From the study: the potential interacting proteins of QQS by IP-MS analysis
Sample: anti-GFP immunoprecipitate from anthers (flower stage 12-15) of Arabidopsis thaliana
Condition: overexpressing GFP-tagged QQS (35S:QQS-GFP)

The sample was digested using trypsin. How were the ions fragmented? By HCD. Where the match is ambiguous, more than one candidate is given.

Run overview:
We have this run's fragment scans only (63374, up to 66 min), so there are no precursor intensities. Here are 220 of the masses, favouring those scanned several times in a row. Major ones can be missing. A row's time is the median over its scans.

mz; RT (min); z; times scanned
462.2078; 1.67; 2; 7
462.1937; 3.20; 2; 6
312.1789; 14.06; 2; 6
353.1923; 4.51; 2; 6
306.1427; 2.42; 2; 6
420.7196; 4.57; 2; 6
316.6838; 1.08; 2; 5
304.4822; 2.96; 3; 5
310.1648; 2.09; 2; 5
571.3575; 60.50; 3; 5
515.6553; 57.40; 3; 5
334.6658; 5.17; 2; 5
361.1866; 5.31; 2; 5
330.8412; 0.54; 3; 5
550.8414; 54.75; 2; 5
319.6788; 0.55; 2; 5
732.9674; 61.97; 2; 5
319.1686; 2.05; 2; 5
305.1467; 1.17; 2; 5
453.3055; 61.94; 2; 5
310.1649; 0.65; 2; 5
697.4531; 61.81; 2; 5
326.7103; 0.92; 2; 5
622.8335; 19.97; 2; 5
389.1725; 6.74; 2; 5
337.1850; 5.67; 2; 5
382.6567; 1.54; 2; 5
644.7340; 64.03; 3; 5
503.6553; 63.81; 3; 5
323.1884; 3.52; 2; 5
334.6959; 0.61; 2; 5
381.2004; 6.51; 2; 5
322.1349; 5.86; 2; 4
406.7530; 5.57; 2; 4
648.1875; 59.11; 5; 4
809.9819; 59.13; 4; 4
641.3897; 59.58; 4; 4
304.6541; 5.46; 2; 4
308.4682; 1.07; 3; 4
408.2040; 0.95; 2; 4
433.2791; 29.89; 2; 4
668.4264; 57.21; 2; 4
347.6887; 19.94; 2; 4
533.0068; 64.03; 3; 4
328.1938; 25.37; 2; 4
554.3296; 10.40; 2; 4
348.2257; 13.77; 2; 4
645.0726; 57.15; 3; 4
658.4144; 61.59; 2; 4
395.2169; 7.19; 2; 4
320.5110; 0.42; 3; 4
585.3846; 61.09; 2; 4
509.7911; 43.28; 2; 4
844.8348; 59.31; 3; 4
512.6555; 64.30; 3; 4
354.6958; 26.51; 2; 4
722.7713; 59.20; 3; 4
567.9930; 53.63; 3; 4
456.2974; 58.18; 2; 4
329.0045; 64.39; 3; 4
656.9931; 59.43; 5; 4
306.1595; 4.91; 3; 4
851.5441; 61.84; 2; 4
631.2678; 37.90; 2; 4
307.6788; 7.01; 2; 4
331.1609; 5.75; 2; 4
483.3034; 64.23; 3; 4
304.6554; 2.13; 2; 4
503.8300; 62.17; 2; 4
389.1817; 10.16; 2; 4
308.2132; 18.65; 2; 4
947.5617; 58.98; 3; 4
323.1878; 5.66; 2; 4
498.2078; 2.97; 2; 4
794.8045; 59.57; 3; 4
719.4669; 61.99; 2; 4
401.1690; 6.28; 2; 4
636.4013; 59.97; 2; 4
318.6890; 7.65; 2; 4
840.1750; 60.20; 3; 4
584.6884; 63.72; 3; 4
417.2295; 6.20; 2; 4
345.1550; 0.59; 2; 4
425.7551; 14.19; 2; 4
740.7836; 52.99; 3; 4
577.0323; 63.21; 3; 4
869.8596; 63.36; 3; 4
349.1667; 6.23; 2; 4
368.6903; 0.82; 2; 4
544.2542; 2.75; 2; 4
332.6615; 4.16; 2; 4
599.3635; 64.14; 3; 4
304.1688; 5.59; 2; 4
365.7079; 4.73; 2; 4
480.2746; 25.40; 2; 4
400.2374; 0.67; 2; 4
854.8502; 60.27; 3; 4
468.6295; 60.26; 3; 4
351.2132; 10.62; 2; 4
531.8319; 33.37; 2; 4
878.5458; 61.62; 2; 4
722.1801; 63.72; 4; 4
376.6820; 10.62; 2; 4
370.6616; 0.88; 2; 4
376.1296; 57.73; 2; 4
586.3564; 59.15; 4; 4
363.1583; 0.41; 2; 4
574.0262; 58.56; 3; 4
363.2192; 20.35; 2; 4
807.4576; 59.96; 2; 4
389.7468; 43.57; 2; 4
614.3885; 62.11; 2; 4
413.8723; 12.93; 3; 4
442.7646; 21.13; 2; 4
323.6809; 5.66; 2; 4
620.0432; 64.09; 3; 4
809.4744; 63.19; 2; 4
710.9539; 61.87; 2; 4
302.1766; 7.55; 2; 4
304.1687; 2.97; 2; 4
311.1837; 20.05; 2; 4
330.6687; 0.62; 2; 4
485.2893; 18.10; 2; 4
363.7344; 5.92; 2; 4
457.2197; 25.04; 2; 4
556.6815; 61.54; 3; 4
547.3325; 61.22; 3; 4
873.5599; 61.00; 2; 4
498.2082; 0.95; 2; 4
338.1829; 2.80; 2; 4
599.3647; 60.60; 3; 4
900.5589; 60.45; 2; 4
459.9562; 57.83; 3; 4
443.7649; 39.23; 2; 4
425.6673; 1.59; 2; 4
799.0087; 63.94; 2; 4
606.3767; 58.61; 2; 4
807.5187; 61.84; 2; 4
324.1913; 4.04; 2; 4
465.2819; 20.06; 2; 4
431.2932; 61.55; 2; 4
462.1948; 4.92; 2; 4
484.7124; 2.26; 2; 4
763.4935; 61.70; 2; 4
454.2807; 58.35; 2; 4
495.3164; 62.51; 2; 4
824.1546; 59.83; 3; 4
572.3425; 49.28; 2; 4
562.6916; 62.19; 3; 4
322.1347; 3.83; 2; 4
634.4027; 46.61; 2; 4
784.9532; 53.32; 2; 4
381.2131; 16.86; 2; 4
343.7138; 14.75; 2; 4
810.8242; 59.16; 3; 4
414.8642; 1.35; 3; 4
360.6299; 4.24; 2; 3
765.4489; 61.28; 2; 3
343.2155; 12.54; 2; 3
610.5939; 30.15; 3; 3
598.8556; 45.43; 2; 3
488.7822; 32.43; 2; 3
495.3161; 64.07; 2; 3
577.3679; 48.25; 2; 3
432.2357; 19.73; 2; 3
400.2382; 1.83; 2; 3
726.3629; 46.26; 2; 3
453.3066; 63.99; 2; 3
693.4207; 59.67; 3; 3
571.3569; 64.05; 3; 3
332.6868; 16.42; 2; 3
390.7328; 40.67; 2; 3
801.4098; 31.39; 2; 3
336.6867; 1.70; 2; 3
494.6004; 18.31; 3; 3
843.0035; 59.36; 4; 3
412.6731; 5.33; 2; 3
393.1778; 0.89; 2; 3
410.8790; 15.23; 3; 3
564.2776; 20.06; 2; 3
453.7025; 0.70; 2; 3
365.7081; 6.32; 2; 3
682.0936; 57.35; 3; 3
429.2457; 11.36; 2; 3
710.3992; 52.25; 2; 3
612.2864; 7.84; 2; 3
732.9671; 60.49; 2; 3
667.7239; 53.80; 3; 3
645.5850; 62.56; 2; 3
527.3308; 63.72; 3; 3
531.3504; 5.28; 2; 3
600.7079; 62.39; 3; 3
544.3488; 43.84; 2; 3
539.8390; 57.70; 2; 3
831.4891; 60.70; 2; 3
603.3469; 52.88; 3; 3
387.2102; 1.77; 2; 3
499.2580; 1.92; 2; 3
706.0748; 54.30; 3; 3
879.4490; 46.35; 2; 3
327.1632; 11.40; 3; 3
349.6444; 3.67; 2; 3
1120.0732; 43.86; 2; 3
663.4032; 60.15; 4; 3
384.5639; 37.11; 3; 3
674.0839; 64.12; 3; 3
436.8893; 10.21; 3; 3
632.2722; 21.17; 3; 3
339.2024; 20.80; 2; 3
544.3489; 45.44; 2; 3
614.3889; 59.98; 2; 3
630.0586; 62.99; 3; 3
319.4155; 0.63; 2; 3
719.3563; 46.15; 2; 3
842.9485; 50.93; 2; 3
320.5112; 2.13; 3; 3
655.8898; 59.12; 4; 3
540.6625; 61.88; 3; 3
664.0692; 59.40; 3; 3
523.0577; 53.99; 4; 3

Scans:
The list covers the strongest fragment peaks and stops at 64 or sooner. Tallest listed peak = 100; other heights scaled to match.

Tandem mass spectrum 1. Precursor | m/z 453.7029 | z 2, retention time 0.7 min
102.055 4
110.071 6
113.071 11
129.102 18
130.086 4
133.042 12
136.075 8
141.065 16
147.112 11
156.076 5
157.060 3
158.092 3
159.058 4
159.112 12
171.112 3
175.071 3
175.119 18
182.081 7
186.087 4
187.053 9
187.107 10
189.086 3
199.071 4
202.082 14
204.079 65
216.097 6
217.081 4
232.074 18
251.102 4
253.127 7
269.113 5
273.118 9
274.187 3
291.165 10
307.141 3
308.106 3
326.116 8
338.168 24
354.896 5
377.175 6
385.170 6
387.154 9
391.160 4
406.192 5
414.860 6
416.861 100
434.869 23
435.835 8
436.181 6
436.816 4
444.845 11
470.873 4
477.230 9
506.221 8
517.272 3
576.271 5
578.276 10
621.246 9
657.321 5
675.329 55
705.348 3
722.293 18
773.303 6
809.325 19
Matches:
1) C[Carbamidomethyl]APTADGSK | almost certain, 99%
From: Nitrilase 1 (NIT1, P32961) (or a close relative)
Fragment assignments:
147.112 → y1
291.165 → y3
406.192 → y4
477.230 → y5
578.276 → y6
675.329 → y7
338.168 → y7++
232.074 → b2
129.102 → y1-H2O
130.086 → y1-NH3
657.321 → y7-H2O
133.042 → a1
204.079 → a2
385.170 → PTAD internal

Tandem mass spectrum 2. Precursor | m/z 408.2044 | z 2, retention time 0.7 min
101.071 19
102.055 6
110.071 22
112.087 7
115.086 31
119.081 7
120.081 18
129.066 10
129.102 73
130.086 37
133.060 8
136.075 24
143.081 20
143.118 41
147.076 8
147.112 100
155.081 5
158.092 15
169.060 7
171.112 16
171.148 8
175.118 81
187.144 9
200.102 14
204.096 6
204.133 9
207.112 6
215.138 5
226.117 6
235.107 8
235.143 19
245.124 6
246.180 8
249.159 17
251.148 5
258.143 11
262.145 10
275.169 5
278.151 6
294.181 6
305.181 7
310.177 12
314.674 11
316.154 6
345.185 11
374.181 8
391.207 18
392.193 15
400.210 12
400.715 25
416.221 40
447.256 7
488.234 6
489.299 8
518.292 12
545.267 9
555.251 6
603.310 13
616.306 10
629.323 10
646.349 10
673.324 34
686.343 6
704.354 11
Matches:
1) AAGAEPGSR | almost certain, 99%
From: Long chain acyl-CoA synthetase 1 (LACS1, O22898)
Fragment assignments:
175.118 → y1
416.221 → y4
545.267 → y5
616.306 → y6
673.324 → y7
143.081 → b2
200.102 → b3
158.092 → y1-NH3
245.124 → y2-NH3
115.086 → a2
102.055 → imm E
112.087 → imm R-NH3

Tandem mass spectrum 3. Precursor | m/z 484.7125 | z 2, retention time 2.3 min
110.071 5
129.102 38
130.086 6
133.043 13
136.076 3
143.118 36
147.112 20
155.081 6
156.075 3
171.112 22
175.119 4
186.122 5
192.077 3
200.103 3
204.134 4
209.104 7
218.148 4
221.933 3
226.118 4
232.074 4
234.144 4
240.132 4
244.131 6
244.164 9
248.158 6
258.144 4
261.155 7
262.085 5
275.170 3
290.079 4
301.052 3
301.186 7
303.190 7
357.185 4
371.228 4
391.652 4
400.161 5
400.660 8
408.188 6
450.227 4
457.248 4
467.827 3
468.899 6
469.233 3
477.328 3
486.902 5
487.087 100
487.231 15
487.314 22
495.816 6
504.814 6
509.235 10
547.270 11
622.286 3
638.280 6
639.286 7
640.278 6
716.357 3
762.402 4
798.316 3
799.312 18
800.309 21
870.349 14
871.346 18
Matches:
1) VAC[Carbamidomethyl]ETC[Carbamidomethyl]TK | almost certain, 99%
From: S-adenosylmethionine synthase 3 (METK3, Q9SJL8) (or a close relative)
Fragment assignments:
147.112 → y1
248.158 → y2
408.188 → y3
509.235 → y4
638.280 → y5
798.316 → y6
171.112 → b2
129.102 → y1-H2O
130.086 → y1-NH3
143.118 → a2
133.043 → imm C(cam)

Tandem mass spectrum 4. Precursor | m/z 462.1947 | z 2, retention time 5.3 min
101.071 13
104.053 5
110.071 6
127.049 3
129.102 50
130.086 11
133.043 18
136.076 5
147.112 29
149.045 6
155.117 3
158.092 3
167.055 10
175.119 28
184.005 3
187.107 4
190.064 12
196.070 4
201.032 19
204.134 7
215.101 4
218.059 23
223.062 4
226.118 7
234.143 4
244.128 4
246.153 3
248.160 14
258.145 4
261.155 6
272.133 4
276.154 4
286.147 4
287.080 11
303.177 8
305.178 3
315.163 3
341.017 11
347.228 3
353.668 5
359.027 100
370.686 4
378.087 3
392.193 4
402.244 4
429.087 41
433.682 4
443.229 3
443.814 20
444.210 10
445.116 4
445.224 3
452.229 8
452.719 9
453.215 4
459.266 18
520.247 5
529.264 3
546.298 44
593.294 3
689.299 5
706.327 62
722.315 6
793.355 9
Matches:
1) GC[Carbamidomethyl]C[Carbamidomethyl]SGVQR | almost certain, 99%
From: Non-specific lipid-transfer protein 5 (LTP5, Q9XFS7)
Fragment assignments:
175.119 → y1
303.177 → y2
402.244 → y3
459.266 → y4
546.298 → y5
706.327 → y6
353.668 → y6++
433.682 → y7++
218.059 → b2
378.087 → b3
158.092 → y1-NH3
286.147 → y2-NH3
689.299 → y6-NH3
190.064 → a2
226.118 → SGV-H2O internal
244.128 → SGV internal
101.071 → imm Q
133.043 → imm C(cam)

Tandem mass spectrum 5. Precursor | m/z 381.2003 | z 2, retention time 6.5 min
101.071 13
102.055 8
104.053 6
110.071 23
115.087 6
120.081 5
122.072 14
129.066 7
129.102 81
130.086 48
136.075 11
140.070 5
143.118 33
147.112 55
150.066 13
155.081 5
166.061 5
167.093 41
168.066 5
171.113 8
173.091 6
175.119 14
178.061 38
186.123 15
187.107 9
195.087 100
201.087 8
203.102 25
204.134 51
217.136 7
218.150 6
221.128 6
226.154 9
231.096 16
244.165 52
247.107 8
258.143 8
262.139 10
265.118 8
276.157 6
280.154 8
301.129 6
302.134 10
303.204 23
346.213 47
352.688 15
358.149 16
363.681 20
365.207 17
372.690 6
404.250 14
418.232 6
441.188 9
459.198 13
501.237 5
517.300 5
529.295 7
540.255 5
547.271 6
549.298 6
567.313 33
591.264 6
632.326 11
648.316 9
Matches:
1) GHYTVGK | almost certain, 99%
From: Tubulin alpha-5 chain (TUBA5, B9DHQ0)
Fragment assignments:
147.112 → y1
204.134 → y2
303.204 → y3
404.250 → y4
567.313 → y5
352.688 → y6++
195.087 → b2
358.149 → b3
459.198 → b4
129.102 → y1-H2O
130.086 → y1-NH3
186.123 → y2-H2O
187.107 → y2-NH3
549.298 → y5-H2O
441.188 → b4-H2O
540.255 → b5-H2O
167.093 → a2
372.690 → precursor-NH3++
247.107 → YT-H2O internal
258.143 → TVG internal
265.118 → YT internal
301.129 → HY internal
110.071 → imm H
136.075 → imm Y

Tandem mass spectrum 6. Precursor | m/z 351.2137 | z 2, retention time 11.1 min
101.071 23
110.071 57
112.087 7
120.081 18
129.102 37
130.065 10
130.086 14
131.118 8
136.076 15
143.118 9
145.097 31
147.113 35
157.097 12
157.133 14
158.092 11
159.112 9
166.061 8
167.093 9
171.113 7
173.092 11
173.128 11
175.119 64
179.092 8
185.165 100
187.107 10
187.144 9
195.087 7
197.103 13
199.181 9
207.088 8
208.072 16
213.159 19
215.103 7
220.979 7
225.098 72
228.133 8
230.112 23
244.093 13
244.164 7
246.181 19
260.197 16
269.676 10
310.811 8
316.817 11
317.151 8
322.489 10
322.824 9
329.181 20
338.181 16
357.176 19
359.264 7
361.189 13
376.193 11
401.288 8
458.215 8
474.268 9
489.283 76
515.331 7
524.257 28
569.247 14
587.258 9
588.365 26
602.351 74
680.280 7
Matches:
1) VGADIVK | almost certain, 98%
From: Chaperonin 60 subunit beta 1, chloroplastic (CPN60B1, P21240) (or a close relative)
Fragment assignments:
147.113 → y1
246.181 → y2
359.264 → y3
602.351 → y6
157.097 → b2
228.133 → b3
130.086 → y1-NH3
129.102 → a2

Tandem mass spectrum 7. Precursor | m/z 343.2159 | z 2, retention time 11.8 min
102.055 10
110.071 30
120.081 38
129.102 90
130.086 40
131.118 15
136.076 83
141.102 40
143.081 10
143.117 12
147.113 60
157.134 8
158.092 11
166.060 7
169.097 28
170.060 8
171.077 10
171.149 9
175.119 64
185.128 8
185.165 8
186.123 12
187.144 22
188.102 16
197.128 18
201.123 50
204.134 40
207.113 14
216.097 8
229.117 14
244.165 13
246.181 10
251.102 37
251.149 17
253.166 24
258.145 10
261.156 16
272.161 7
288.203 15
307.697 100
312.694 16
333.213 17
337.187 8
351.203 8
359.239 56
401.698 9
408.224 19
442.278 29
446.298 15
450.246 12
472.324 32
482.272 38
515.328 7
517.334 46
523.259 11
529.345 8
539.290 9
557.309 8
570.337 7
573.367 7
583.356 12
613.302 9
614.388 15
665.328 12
Matches:
1) APALSVK | almost certain, 99%
From: Dolichyl-diphosphooligosaccharide--protein glycosyltransferase subunit 2 (RPN2, Q93Z16)
Fragment assignments:
147.113 → y1
246.181 → y2
333.213 → y3
446.298 → y4
517.334 → y5
614.388 → y6
307.697 → y6++
169.097 → b2
129.102 → y1-H2O
130.086 → y1-NH3
141.102 → a2
272.161 → ALS internal

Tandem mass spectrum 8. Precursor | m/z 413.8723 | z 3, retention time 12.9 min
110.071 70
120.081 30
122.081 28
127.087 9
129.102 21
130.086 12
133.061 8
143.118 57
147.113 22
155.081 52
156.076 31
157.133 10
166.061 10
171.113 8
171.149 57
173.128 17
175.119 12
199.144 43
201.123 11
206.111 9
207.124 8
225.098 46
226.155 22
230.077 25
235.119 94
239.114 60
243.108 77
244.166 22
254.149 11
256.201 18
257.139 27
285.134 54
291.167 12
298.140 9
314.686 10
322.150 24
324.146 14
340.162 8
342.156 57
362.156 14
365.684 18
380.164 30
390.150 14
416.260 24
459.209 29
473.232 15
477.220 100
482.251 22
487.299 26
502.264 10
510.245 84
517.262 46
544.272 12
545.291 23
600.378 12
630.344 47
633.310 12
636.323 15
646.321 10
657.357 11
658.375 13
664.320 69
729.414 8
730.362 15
Matches:
1) HFGPAPGVPHSH | almost certain, 99%
From: Large ribosomal subunit protein eL18y (RPL18B, P42791) (or a close relative)
Fragment assignments:
156.076 → y1
243.108 → y2
380.164 → y3
477.220 → y4
239.114 → y4++
633.310 → y6
730.362 → y7
365.684 → y7++
285.134 → b2
342.156 → b3
510.245 → b5
664.320 → b7
225.098 → y2-H2O
362.156 → y3-H2O
459.209 → y4-H2O
324.146 → b3-H2O
257.139 → a2
482.251 → a5
636.323 → a7
127.087 → GP-CO internal
155.081 → GP internal
207.124 → PH-CO internal
235.119 → PH internal
254.149 → PGV internal
322.150 → PHS internal
110.071 → imm H
120.081 → imm F

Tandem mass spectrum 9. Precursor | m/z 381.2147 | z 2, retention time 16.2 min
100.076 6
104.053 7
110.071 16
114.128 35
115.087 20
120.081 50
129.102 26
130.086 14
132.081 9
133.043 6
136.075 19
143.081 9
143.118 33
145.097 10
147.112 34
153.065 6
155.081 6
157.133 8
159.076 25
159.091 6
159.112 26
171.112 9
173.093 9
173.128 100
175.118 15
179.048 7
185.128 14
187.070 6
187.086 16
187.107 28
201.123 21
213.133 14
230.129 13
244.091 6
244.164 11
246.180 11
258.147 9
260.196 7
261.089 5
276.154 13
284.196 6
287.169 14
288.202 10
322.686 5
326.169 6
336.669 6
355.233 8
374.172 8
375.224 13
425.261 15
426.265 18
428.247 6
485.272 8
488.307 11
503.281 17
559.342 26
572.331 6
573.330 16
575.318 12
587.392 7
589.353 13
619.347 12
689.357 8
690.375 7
Matches:
1) AAMELVK | highly likely, 90%
From: Large ribosomal subunit protein eL13x (RPL13D, Q9FF90) (or a close relative)
Fragment assignments:
147.112 → y1
246.180 → y2
488.307 → y4
619.347 → y5
143.081 → b2
129.102 → y1-H2O
130.086 → y1-NH3
115.087 → a2
104.053 → imm M

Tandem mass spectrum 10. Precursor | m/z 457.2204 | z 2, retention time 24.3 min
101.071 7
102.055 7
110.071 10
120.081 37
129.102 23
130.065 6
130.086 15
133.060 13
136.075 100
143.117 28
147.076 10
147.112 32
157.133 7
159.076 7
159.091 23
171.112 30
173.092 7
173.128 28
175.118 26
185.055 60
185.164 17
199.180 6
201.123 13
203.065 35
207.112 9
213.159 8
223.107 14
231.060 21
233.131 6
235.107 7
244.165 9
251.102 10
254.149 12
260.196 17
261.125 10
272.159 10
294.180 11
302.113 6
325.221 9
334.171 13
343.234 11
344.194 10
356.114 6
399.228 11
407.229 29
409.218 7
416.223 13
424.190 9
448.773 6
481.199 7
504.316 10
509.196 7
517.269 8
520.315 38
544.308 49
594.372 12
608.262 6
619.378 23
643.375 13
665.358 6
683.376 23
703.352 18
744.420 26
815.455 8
Matches:
1) DDYLM[Oxidation]IK | almost certain, 99%
From: Large ribosomal subunit protein uL3z (ARP1, P17094)
Fragment assignments:
147.112 → y1
260.196 → y2
407.229 → y3
520.315 → y4
683.376 → y5
231.060 → b2
129.102 → y1-H2O
130.086 → y1-NH3
343.234 → y3-CH4SO
619.378 → y5-CH4SO
203.065 → a2
424.190 → YLM[Oxidation] internal
136.075 → imm Y

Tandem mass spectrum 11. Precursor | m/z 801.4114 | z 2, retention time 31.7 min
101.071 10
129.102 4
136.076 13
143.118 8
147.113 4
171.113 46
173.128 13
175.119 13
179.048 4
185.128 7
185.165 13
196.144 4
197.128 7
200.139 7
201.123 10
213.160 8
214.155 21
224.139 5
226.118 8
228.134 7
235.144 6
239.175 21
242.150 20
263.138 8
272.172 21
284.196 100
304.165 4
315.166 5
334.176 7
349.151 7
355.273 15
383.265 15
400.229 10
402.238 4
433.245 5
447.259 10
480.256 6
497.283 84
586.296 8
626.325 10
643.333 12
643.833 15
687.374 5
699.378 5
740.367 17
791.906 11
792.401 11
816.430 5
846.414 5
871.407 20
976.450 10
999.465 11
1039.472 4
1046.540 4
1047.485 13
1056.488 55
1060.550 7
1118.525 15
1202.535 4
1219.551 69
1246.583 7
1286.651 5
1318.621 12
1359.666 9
Matches:
1) VALVYGQMNEPPGAR | almost certain, 99%
From: ATP synthase subunit beta, chloroplastic (atpB, P19366)
Fragment assignments:
175.119 → y1
400.229 → y4
497.283 → y5
626.325 → y6
740.367 → y7
871.407 → y8
999.465 → y9
1056.488 → y10
1219.551 → y11
1318.621 → y12
171.113 → b2
284.196 → b3
383.265 → b4
480.256 → y5-NH3
143.118 → a2
792.401 → precursor-H2O++
185.128 → AL internal
185.165 → LV-CO internal
213.160 → LV internal
226.118 → PGA internal
235.144 → VY-CO internal
263.138 → VY internal
349.151 → YGQ internal
433.245 → LVYG internal
447.259 → ALVY internal
101.071 → imm Q
136.076 → imm Y

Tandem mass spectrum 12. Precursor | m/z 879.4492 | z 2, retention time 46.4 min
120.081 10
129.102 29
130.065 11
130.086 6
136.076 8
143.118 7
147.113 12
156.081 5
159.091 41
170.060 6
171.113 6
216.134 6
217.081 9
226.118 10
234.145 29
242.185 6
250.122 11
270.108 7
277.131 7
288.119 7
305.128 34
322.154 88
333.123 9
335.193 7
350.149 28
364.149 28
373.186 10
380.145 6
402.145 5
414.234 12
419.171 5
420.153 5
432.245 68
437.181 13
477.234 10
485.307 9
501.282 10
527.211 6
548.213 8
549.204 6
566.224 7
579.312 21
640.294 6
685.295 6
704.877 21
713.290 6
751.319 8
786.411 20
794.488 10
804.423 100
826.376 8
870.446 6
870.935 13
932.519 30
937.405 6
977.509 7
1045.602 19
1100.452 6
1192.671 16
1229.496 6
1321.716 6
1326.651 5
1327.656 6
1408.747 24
Matches:
1) WYSEFLKPQFPTSK | almost certain, 99%
From: Beta-D-glucopyranosyl abscisate beta-glucosidase (BGLU18, Q9SE50)
Fragment assignments:
147.113 → y1
234.145 → y2
335.193 → y3
432.245 → y4
579.312 → y5
804.423 → y7
932.519 → y8
1045.602 → y9
1192.671 → y10
1321.716 → y11
1408.747 → y12
704.877 → y12++
786.411 → y13++
350.149 → b2
437.181 → b3
566.224 → b4
713.290 → b5
826.376 → b6
1326.651 → b10
129.102 → y1-H2O
130.086 → y1-NH3
216.134 → y2-H2O
414.234 → y4-H2O
419.171 → b3-H2O
548.213 → b4-H2O
322.154 → a2
685.295 → a5
870.446 → precursor-H2O++
870.935 → precursor-NH3++
217.081 → SE internal
226.118 → PQ internal
242.185 → LK internal
364.149 → SEF internal
373.186 → PQF internal
380.145 → YSE internal
477.234 → SEFL internal
501.282 → KPQF internal
527.211 → YSEF internal
120.081 → imm F
136.076 → imm Y
159.091 → imm W
1327.656 → b10 isotope

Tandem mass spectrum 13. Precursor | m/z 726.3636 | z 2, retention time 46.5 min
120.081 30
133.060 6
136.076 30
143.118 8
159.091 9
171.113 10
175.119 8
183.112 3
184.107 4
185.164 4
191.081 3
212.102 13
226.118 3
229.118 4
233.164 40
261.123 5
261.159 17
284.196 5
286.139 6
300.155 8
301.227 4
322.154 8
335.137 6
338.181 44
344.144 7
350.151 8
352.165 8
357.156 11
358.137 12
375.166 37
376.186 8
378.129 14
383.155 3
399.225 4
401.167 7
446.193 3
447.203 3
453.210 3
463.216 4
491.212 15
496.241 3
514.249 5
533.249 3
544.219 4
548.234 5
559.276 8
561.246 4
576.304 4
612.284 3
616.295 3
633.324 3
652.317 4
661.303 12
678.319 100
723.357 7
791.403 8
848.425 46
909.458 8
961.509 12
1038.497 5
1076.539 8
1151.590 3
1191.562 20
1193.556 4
Matches:
1) LFDDIGIPQDYR | about even, 50%
2) LFDDLGIPQDYR | about even, 50%
The I/L forms fit the peaks equally well.
From: Catalase-2 (CAT2, P25819) (or a close relative)
Fragment assignments (best match):
175.119 → y1
338.181 → y2
453.210 → y3
678.319 → y5
791.403 → y6
848.425 → y7
961.509 → y8
1076.539 → y9
1191.562 → y10
261.159 → b2
376.186 → b3
491.212 → b4
233.164 → a2
463.216 → a4
143.118 → IG-CO internal
171.113 → IG internal
226.118 → PQ internal
229.118 → DI internal
284.196 → IGI internal
286.139 → DIG internal
344.144 → DDI internal
378.129 → FDD internal
399.225 → DIGI internal
401.167 → DDIG internal
120.081 → imm F
136.076 → imm Y

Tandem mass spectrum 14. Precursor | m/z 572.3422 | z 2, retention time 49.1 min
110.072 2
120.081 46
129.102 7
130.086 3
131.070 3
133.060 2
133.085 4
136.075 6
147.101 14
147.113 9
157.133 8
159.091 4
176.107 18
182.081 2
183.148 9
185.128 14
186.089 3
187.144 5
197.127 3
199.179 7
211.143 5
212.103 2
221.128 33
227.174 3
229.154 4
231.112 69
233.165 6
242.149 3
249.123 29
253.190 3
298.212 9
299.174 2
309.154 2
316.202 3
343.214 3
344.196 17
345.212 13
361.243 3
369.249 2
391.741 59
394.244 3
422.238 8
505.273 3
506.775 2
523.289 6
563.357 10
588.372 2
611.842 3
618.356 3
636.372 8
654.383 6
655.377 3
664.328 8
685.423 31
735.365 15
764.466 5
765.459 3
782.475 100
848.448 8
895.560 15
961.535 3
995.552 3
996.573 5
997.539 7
Matches:
1) FTLPPNLTLK | almost certain, 99%
From: Glycolate oxidase 2 (GLO2, Q9LRS0) (or a close relative)
Fragment assignments:
147.113 → y1
361.243 → y3
588.372 → y5
685.423 → y6
343.214 → y6++
782.475 → y7
391.741 → y7++
895.560 → y8
249.123 → b2
129.102 → y1-H2O
130.086 → y1-NH3
764.466 → y7-H2O
231.112 → b2-H2O
344.196 → b3-H2O
221.128 → a2
183.148 → LP-CO internal
211.143 → LP internal
212.103 → PN internal
309.154 → PPN internal
422.238 → LPPN internal
523.289 → PPNLT internal
636.372 → PPNLTL internal
120.081 → imm F

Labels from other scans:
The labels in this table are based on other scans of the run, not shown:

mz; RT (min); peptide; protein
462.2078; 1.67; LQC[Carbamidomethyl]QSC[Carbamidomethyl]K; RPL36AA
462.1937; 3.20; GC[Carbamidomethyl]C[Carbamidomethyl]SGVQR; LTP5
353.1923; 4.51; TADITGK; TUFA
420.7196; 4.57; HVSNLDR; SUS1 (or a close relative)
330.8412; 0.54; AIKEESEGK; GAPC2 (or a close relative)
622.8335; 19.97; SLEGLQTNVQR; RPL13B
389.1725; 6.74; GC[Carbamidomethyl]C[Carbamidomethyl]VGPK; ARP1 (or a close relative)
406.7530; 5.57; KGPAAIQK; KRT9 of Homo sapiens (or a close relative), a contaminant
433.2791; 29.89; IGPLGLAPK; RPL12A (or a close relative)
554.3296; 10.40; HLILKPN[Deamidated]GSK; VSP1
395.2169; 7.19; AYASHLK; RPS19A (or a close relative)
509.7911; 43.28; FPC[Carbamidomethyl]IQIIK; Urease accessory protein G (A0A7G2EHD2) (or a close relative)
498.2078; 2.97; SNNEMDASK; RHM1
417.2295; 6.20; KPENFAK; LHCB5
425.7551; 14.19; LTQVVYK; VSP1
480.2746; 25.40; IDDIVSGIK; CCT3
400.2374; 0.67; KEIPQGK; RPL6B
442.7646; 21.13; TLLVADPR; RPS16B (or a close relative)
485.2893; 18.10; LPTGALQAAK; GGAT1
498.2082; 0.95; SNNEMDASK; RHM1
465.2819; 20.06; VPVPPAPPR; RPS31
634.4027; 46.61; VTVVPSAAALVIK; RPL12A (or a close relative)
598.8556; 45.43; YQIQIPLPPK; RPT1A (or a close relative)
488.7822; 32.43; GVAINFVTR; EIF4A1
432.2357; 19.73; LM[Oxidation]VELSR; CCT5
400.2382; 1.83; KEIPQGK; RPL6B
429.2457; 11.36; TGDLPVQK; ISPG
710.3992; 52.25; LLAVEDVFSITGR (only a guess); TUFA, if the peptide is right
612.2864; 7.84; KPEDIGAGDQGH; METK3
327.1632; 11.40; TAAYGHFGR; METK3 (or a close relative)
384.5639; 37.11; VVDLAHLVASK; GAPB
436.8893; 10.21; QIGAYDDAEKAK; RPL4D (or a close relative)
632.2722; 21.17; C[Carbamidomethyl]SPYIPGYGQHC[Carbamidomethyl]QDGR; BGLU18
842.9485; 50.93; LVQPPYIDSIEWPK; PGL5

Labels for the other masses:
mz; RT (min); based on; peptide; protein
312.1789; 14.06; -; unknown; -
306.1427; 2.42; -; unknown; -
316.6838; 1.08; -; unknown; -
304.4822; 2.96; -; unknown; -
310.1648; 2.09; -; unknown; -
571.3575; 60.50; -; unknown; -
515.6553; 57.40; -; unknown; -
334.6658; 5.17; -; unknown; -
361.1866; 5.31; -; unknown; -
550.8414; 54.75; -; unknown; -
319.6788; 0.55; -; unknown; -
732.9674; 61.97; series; probably an ethoxylated polymer, in a series with steps of C2H4O; -
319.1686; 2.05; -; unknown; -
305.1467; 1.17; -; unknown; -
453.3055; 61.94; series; probably an ethoxylated polymer, in a series with steps of C2H4O; -
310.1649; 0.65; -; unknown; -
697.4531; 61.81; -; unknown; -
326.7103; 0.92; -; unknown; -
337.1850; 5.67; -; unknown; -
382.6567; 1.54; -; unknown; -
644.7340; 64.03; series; probably an ethoxylated polymer, in a series with steps of C2H4O; -
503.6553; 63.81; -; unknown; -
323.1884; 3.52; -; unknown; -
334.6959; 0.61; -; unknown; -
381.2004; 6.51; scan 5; GHYTVGK; TUBA5
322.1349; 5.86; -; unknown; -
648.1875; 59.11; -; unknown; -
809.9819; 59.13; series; probably an ethoxylated polymer, in a series with steps of C2H4O; -
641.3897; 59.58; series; probably an ethoxylated polymer, in a series with steps of C2H4O; -
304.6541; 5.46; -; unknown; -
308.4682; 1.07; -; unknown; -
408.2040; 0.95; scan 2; AAGAEPGSR; LACS1
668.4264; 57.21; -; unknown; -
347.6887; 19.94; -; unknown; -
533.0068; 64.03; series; probably an ethoxylated polymer, in a series with steps of C2H4O; -
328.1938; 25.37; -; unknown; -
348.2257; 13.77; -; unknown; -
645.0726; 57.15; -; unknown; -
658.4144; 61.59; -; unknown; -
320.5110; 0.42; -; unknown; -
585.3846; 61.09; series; probably an ethoxylated polymer, in a series with steps of C2H4O; -
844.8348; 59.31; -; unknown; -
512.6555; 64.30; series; probably an ethoxylated polymer, in a series with steps of C2H4O; -
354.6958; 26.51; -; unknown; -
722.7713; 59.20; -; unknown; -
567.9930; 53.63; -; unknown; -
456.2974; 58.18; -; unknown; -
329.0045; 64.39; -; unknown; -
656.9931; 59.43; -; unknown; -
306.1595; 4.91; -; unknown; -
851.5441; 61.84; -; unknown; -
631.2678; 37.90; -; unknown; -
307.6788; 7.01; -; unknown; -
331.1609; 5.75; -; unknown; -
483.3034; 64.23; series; probably an ethoxylated polymer, in a series with steps of C2H4O; -
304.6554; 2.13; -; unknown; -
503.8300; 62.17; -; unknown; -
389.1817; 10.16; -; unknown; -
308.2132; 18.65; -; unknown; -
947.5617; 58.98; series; probably an ethoxylated polymer, in a series with steps of C2H4O; -
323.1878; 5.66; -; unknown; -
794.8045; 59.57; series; probably an ethoxylated polymer, in a series with steps of C2H4O; -
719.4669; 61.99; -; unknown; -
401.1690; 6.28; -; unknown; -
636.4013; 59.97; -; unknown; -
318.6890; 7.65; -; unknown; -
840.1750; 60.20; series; probably an ethoxylated polymer, in a series with steps of C2H4O; -
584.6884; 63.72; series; probably an ethoxylated polymer, in a series with steps of C2H4O; -
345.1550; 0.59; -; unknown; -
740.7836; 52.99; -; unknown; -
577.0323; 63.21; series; probably an ethoxylated polymer, in a series with steps of C2H4O; -
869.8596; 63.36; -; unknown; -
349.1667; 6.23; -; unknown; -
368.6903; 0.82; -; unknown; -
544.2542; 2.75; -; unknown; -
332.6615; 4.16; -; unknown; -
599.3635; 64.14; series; probably an ethoxylated polymer, in a series with steps of C2H4O; -
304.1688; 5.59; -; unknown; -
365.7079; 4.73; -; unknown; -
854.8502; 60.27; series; probably an ethoxylated polymer, in a series with steps of C2H4O; -
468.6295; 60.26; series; probably an ethoxylated polymer, in a series with steps of C2H4O; -
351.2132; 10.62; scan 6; VGADIVK; CPN60B1 (or a close relative)
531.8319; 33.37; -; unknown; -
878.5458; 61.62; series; probably an ethoxylated polymer, in a series with steps of C2H4O; -
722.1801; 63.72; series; probably an ethoxylated polymer, in a series with steps of C2H4O; -
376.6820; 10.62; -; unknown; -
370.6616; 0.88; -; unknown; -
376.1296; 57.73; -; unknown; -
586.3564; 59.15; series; probably an ethoxylated polymer, in a series with steps of C2H4O; -
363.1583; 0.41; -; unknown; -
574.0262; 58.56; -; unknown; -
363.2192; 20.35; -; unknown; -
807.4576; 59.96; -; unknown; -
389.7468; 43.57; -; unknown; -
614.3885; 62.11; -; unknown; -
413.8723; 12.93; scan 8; HFGPAPGVPHSH; RPL18B (or a close relative)
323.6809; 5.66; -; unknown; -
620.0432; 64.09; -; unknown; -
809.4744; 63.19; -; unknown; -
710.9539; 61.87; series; probably an ethoxylated polymer, in a series with steps of C2H4O; -
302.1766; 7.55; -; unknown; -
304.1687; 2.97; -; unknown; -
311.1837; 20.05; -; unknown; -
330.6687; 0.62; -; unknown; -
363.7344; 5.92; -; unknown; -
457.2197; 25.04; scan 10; DDYLM[Oxidation]IK; ARP1
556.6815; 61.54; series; probably an ethoxylated polymer, in a series with steps of C2H4O; -
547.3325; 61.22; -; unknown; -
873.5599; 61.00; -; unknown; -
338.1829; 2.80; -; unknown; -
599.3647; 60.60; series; probably an ethoxylated polymer, in a series with steps of C2H4O; -
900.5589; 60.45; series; probably an ethoxylated polymer, in a series with steps of C2H4O; -
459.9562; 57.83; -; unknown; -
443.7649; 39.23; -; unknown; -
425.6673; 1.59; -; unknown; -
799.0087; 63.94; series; probably an ethoxylated polymer, in a series with steps of C2H4O; -
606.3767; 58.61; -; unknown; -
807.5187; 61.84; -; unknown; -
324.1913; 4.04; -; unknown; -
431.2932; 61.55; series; probably an ethoxylated polymer, in a series with steps of C2H4O; -
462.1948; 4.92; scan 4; GC[Carbamidomethyl]C[Carbamidomethyl]SGVQR; LTP5
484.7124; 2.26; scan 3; VAC[Carbamidomethyl]ETC[Carbamidomethyl]TK; METK3 (or a close relative)
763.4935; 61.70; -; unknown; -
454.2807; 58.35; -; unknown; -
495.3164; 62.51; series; probably an ethoxylated polymer, in a series with steps of C2H4O; -
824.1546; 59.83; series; probably an ethoxylated polymer, in a series with steps of C2H4O; -
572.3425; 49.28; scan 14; FTLPPNLTLK; GLO2 (or a close relative)
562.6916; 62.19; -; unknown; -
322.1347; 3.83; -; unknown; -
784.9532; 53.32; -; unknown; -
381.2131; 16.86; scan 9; AAMELVK; RPL13D (or a close relative)
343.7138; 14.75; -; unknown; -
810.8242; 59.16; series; probably an ethoxylated polymer, in a series with steps of C2H4O; -
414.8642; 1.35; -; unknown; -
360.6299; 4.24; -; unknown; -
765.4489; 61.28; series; probably an ethoxylated polymer, in a series with steps of C2H4O; -
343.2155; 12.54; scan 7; APALSVK; RPN2
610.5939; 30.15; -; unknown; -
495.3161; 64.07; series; probably an ethoxylated polymer, in a series with steps of C2H4O; -
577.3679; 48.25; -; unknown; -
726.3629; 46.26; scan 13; LFDDIGIPQDYR (I or L uncertain); CAT2 (or a close relative)
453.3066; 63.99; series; probably an ethoxylated polymer, in a series with steps of C2H4O; -
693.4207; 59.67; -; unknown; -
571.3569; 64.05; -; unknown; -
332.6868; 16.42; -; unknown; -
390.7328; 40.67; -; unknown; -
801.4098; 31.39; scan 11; VALVYGQMNEPPGAR; atpB
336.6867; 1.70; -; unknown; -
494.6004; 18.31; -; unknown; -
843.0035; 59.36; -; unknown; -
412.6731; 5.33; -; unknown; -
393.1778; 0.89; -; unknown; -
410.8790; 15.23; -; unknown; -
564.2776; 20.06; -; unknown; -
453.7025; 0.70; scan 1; C[Carbamidomethyl]APTADGSK; NIT1 (or a close relative)
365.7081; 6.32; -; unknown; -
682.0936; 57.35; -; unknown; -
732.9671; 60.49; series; probably an ethoxylated polymer, in a series with steps of C2H4O; -
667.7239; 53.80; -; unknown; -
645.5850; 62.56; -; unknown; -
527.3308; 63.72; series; probably an ethoxylated polymer, in a series with steps of C2H4O; -
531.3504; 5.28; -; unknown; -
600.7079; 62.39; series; probably an ethoxylated polymer, in a series with steps of C2H4O; -
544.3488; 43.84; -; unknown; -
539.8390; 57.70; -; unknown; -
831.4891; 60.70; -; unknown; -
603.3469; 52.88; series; probably an ethoxylated polymer, in a series with steps of C2H4O; -
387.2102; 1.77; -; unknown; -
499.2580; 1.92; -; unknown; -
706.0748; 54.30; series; probably an ethoxylated polymer, in a series with steps of C2H4O; -
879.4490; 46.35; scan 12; WYSEFLKPQFPTSK; BGLU18
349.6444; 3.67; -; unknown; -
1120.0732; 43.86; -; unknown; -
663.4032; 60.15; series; probably an ethoxylated polymer, in a series with steps of C2H4O; -
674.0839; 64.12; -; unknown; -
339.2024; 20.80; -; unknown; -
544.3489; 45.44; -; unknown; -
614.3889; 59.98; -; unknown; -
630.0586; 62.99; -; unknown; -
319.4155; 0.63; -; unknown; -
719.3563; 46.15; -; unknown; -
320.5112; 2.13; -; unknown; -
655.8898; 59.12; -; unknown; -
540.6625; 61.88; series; probably an ethoxylated polymer, in a series with steps of C2H4O; -
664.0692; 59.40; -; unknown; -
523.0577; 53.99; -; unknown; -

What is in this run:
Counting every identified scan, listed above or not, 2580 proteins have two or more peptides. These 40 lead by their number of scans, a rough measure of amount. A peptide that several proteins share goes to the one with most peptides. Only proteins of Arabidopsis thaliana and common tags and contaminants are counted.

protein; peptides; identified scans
Beta-D-glucopyranosyl abscisate beta-glucosidase (BGLU18, Q9SE50); 72; 154
Ribulose bisphosphate carboxylase/oxygenase activase, chloroplastic (RCA, P10896); 55; 144
Tubulin beta-3 chain (TUBB3, Q9ASR0); 61; 126
Elongation factor 1-alpha 1 (A1, P0DH99); 47; 107
S-adenosylmethionine synthase 3 (METK3, Q9SJL8); 47; 98
Ribulose bisphosphate carboxylase large chain (rbcL, O03042); 47; 94
Coatomer subunit alpha-1 (At1g62020, Q94A40); 66; 93
5-methyltetrahydropteroyltriglutamate--homocysteine methyltransferase 1 (MS1, O50008); 48; 93
Glyceraldehyde-3-phosphate dehydrogenase GAPC2, cytosolic (GAPC2, Q9FX54); 39; 92
Keratin, type II cytoskeletal 1 (KRT1, P04264, Homo sapiens), a common contaminant; 57; 90
Keratin, type I cytoskeletal 9 (KRT9, P35527, Homo sapiens), a common contaminant; 39; 90
Trypsin (P00761, Sus scrofa), a common contaminant; 14; 88
Tubulin alpha-2 chain (TUBA2, B9DGT7); 44; 87
Lipoxygenase 2, chloroplastic (LOX2, P38418); 56; 85
Elongation factor 2 (LOS1, Q9ASR1); 53; 81
Large ribosomal subunit protein uL3z (ARP1, P17094); 33; 81
Keratin, type II cytoskeletal 2 epidermal (KRT2, P35908, Homo sapiens), a common contaminant; 47; 80
Catalase-2 (CAT2, P25819); 39; 79
Myrosinase-binding protein 2 (F-ATMBP, Q9SAV1); 38; 78
Chaperone protein ClpC1, chloroplastic (CLPC1, Q9FI56); 46; 77
Keratin, type I cytoskeletal 10 (KRT10, P13645, Homo sapiens), a common contaminant; 41; 75
Glyceraldehyde-3-phosphate dehydrogenase GAPA1, chloroplastic (GAPA1, P25856); 38; 74
Clathrin heavy chain 2 (CHC2, Q0WLB5); 61; 71
Heat shock protein 90-3 (HSP90-3, P51818); 41; 68
Myrosinase 2 (TGG2, Q9C5C2); 37; 67
Vegetative storage protein 1 (VSP1, O49195); 30; 64
Large ribosomal subunit protein uL4y (RPL4D, P49691); 34; 63
Actin-7 (ACT7, P53492); 31; 62
Heat shock 70 kDa protein 1 (HSP70-1, P22953); 33; 61
Trifunctional UDP-glucose 4,6-dehydratase/UDP-4-keto-6-deoxy-D-glucose 3,5-epimerase/UDP-4-keto-L-rhamnose-reductase RHM1 (RHM1, Q9SYM5); 32; 60
Eukaryotic initiation factor 4A-1 (EIF4A1, P41376); 32; 58
Coatomer subunit gamma (At4g34450, Q0WW26); 45; 57
Large ribosomal subunit protein eL8z (RPL7AA, P49692); 17; 56
Acetyl-CoA carboxylase 1 (ACC1, Q38970); 49; 55
Glycolate oxidase 2 (GLO2, Q9LRS0); 33; 55
Chlorophyll a-b binding protein CP26, chloroplastic (LHCB5, Q9XF89); 31; 55
DExH-box ATP-dependent RNA helicase DExH12 (BRR2A, Q9SYP1); 47; 54
Endoglucanase 17 (At4g02290, O81416); 24; 54
Elongation factor Tu, chloroplastic (TUFA, P17745); 31; 51
Large ribosomal subunit protein eL21x/eL21w (RPL21E, Q9FDZ9); 14; 50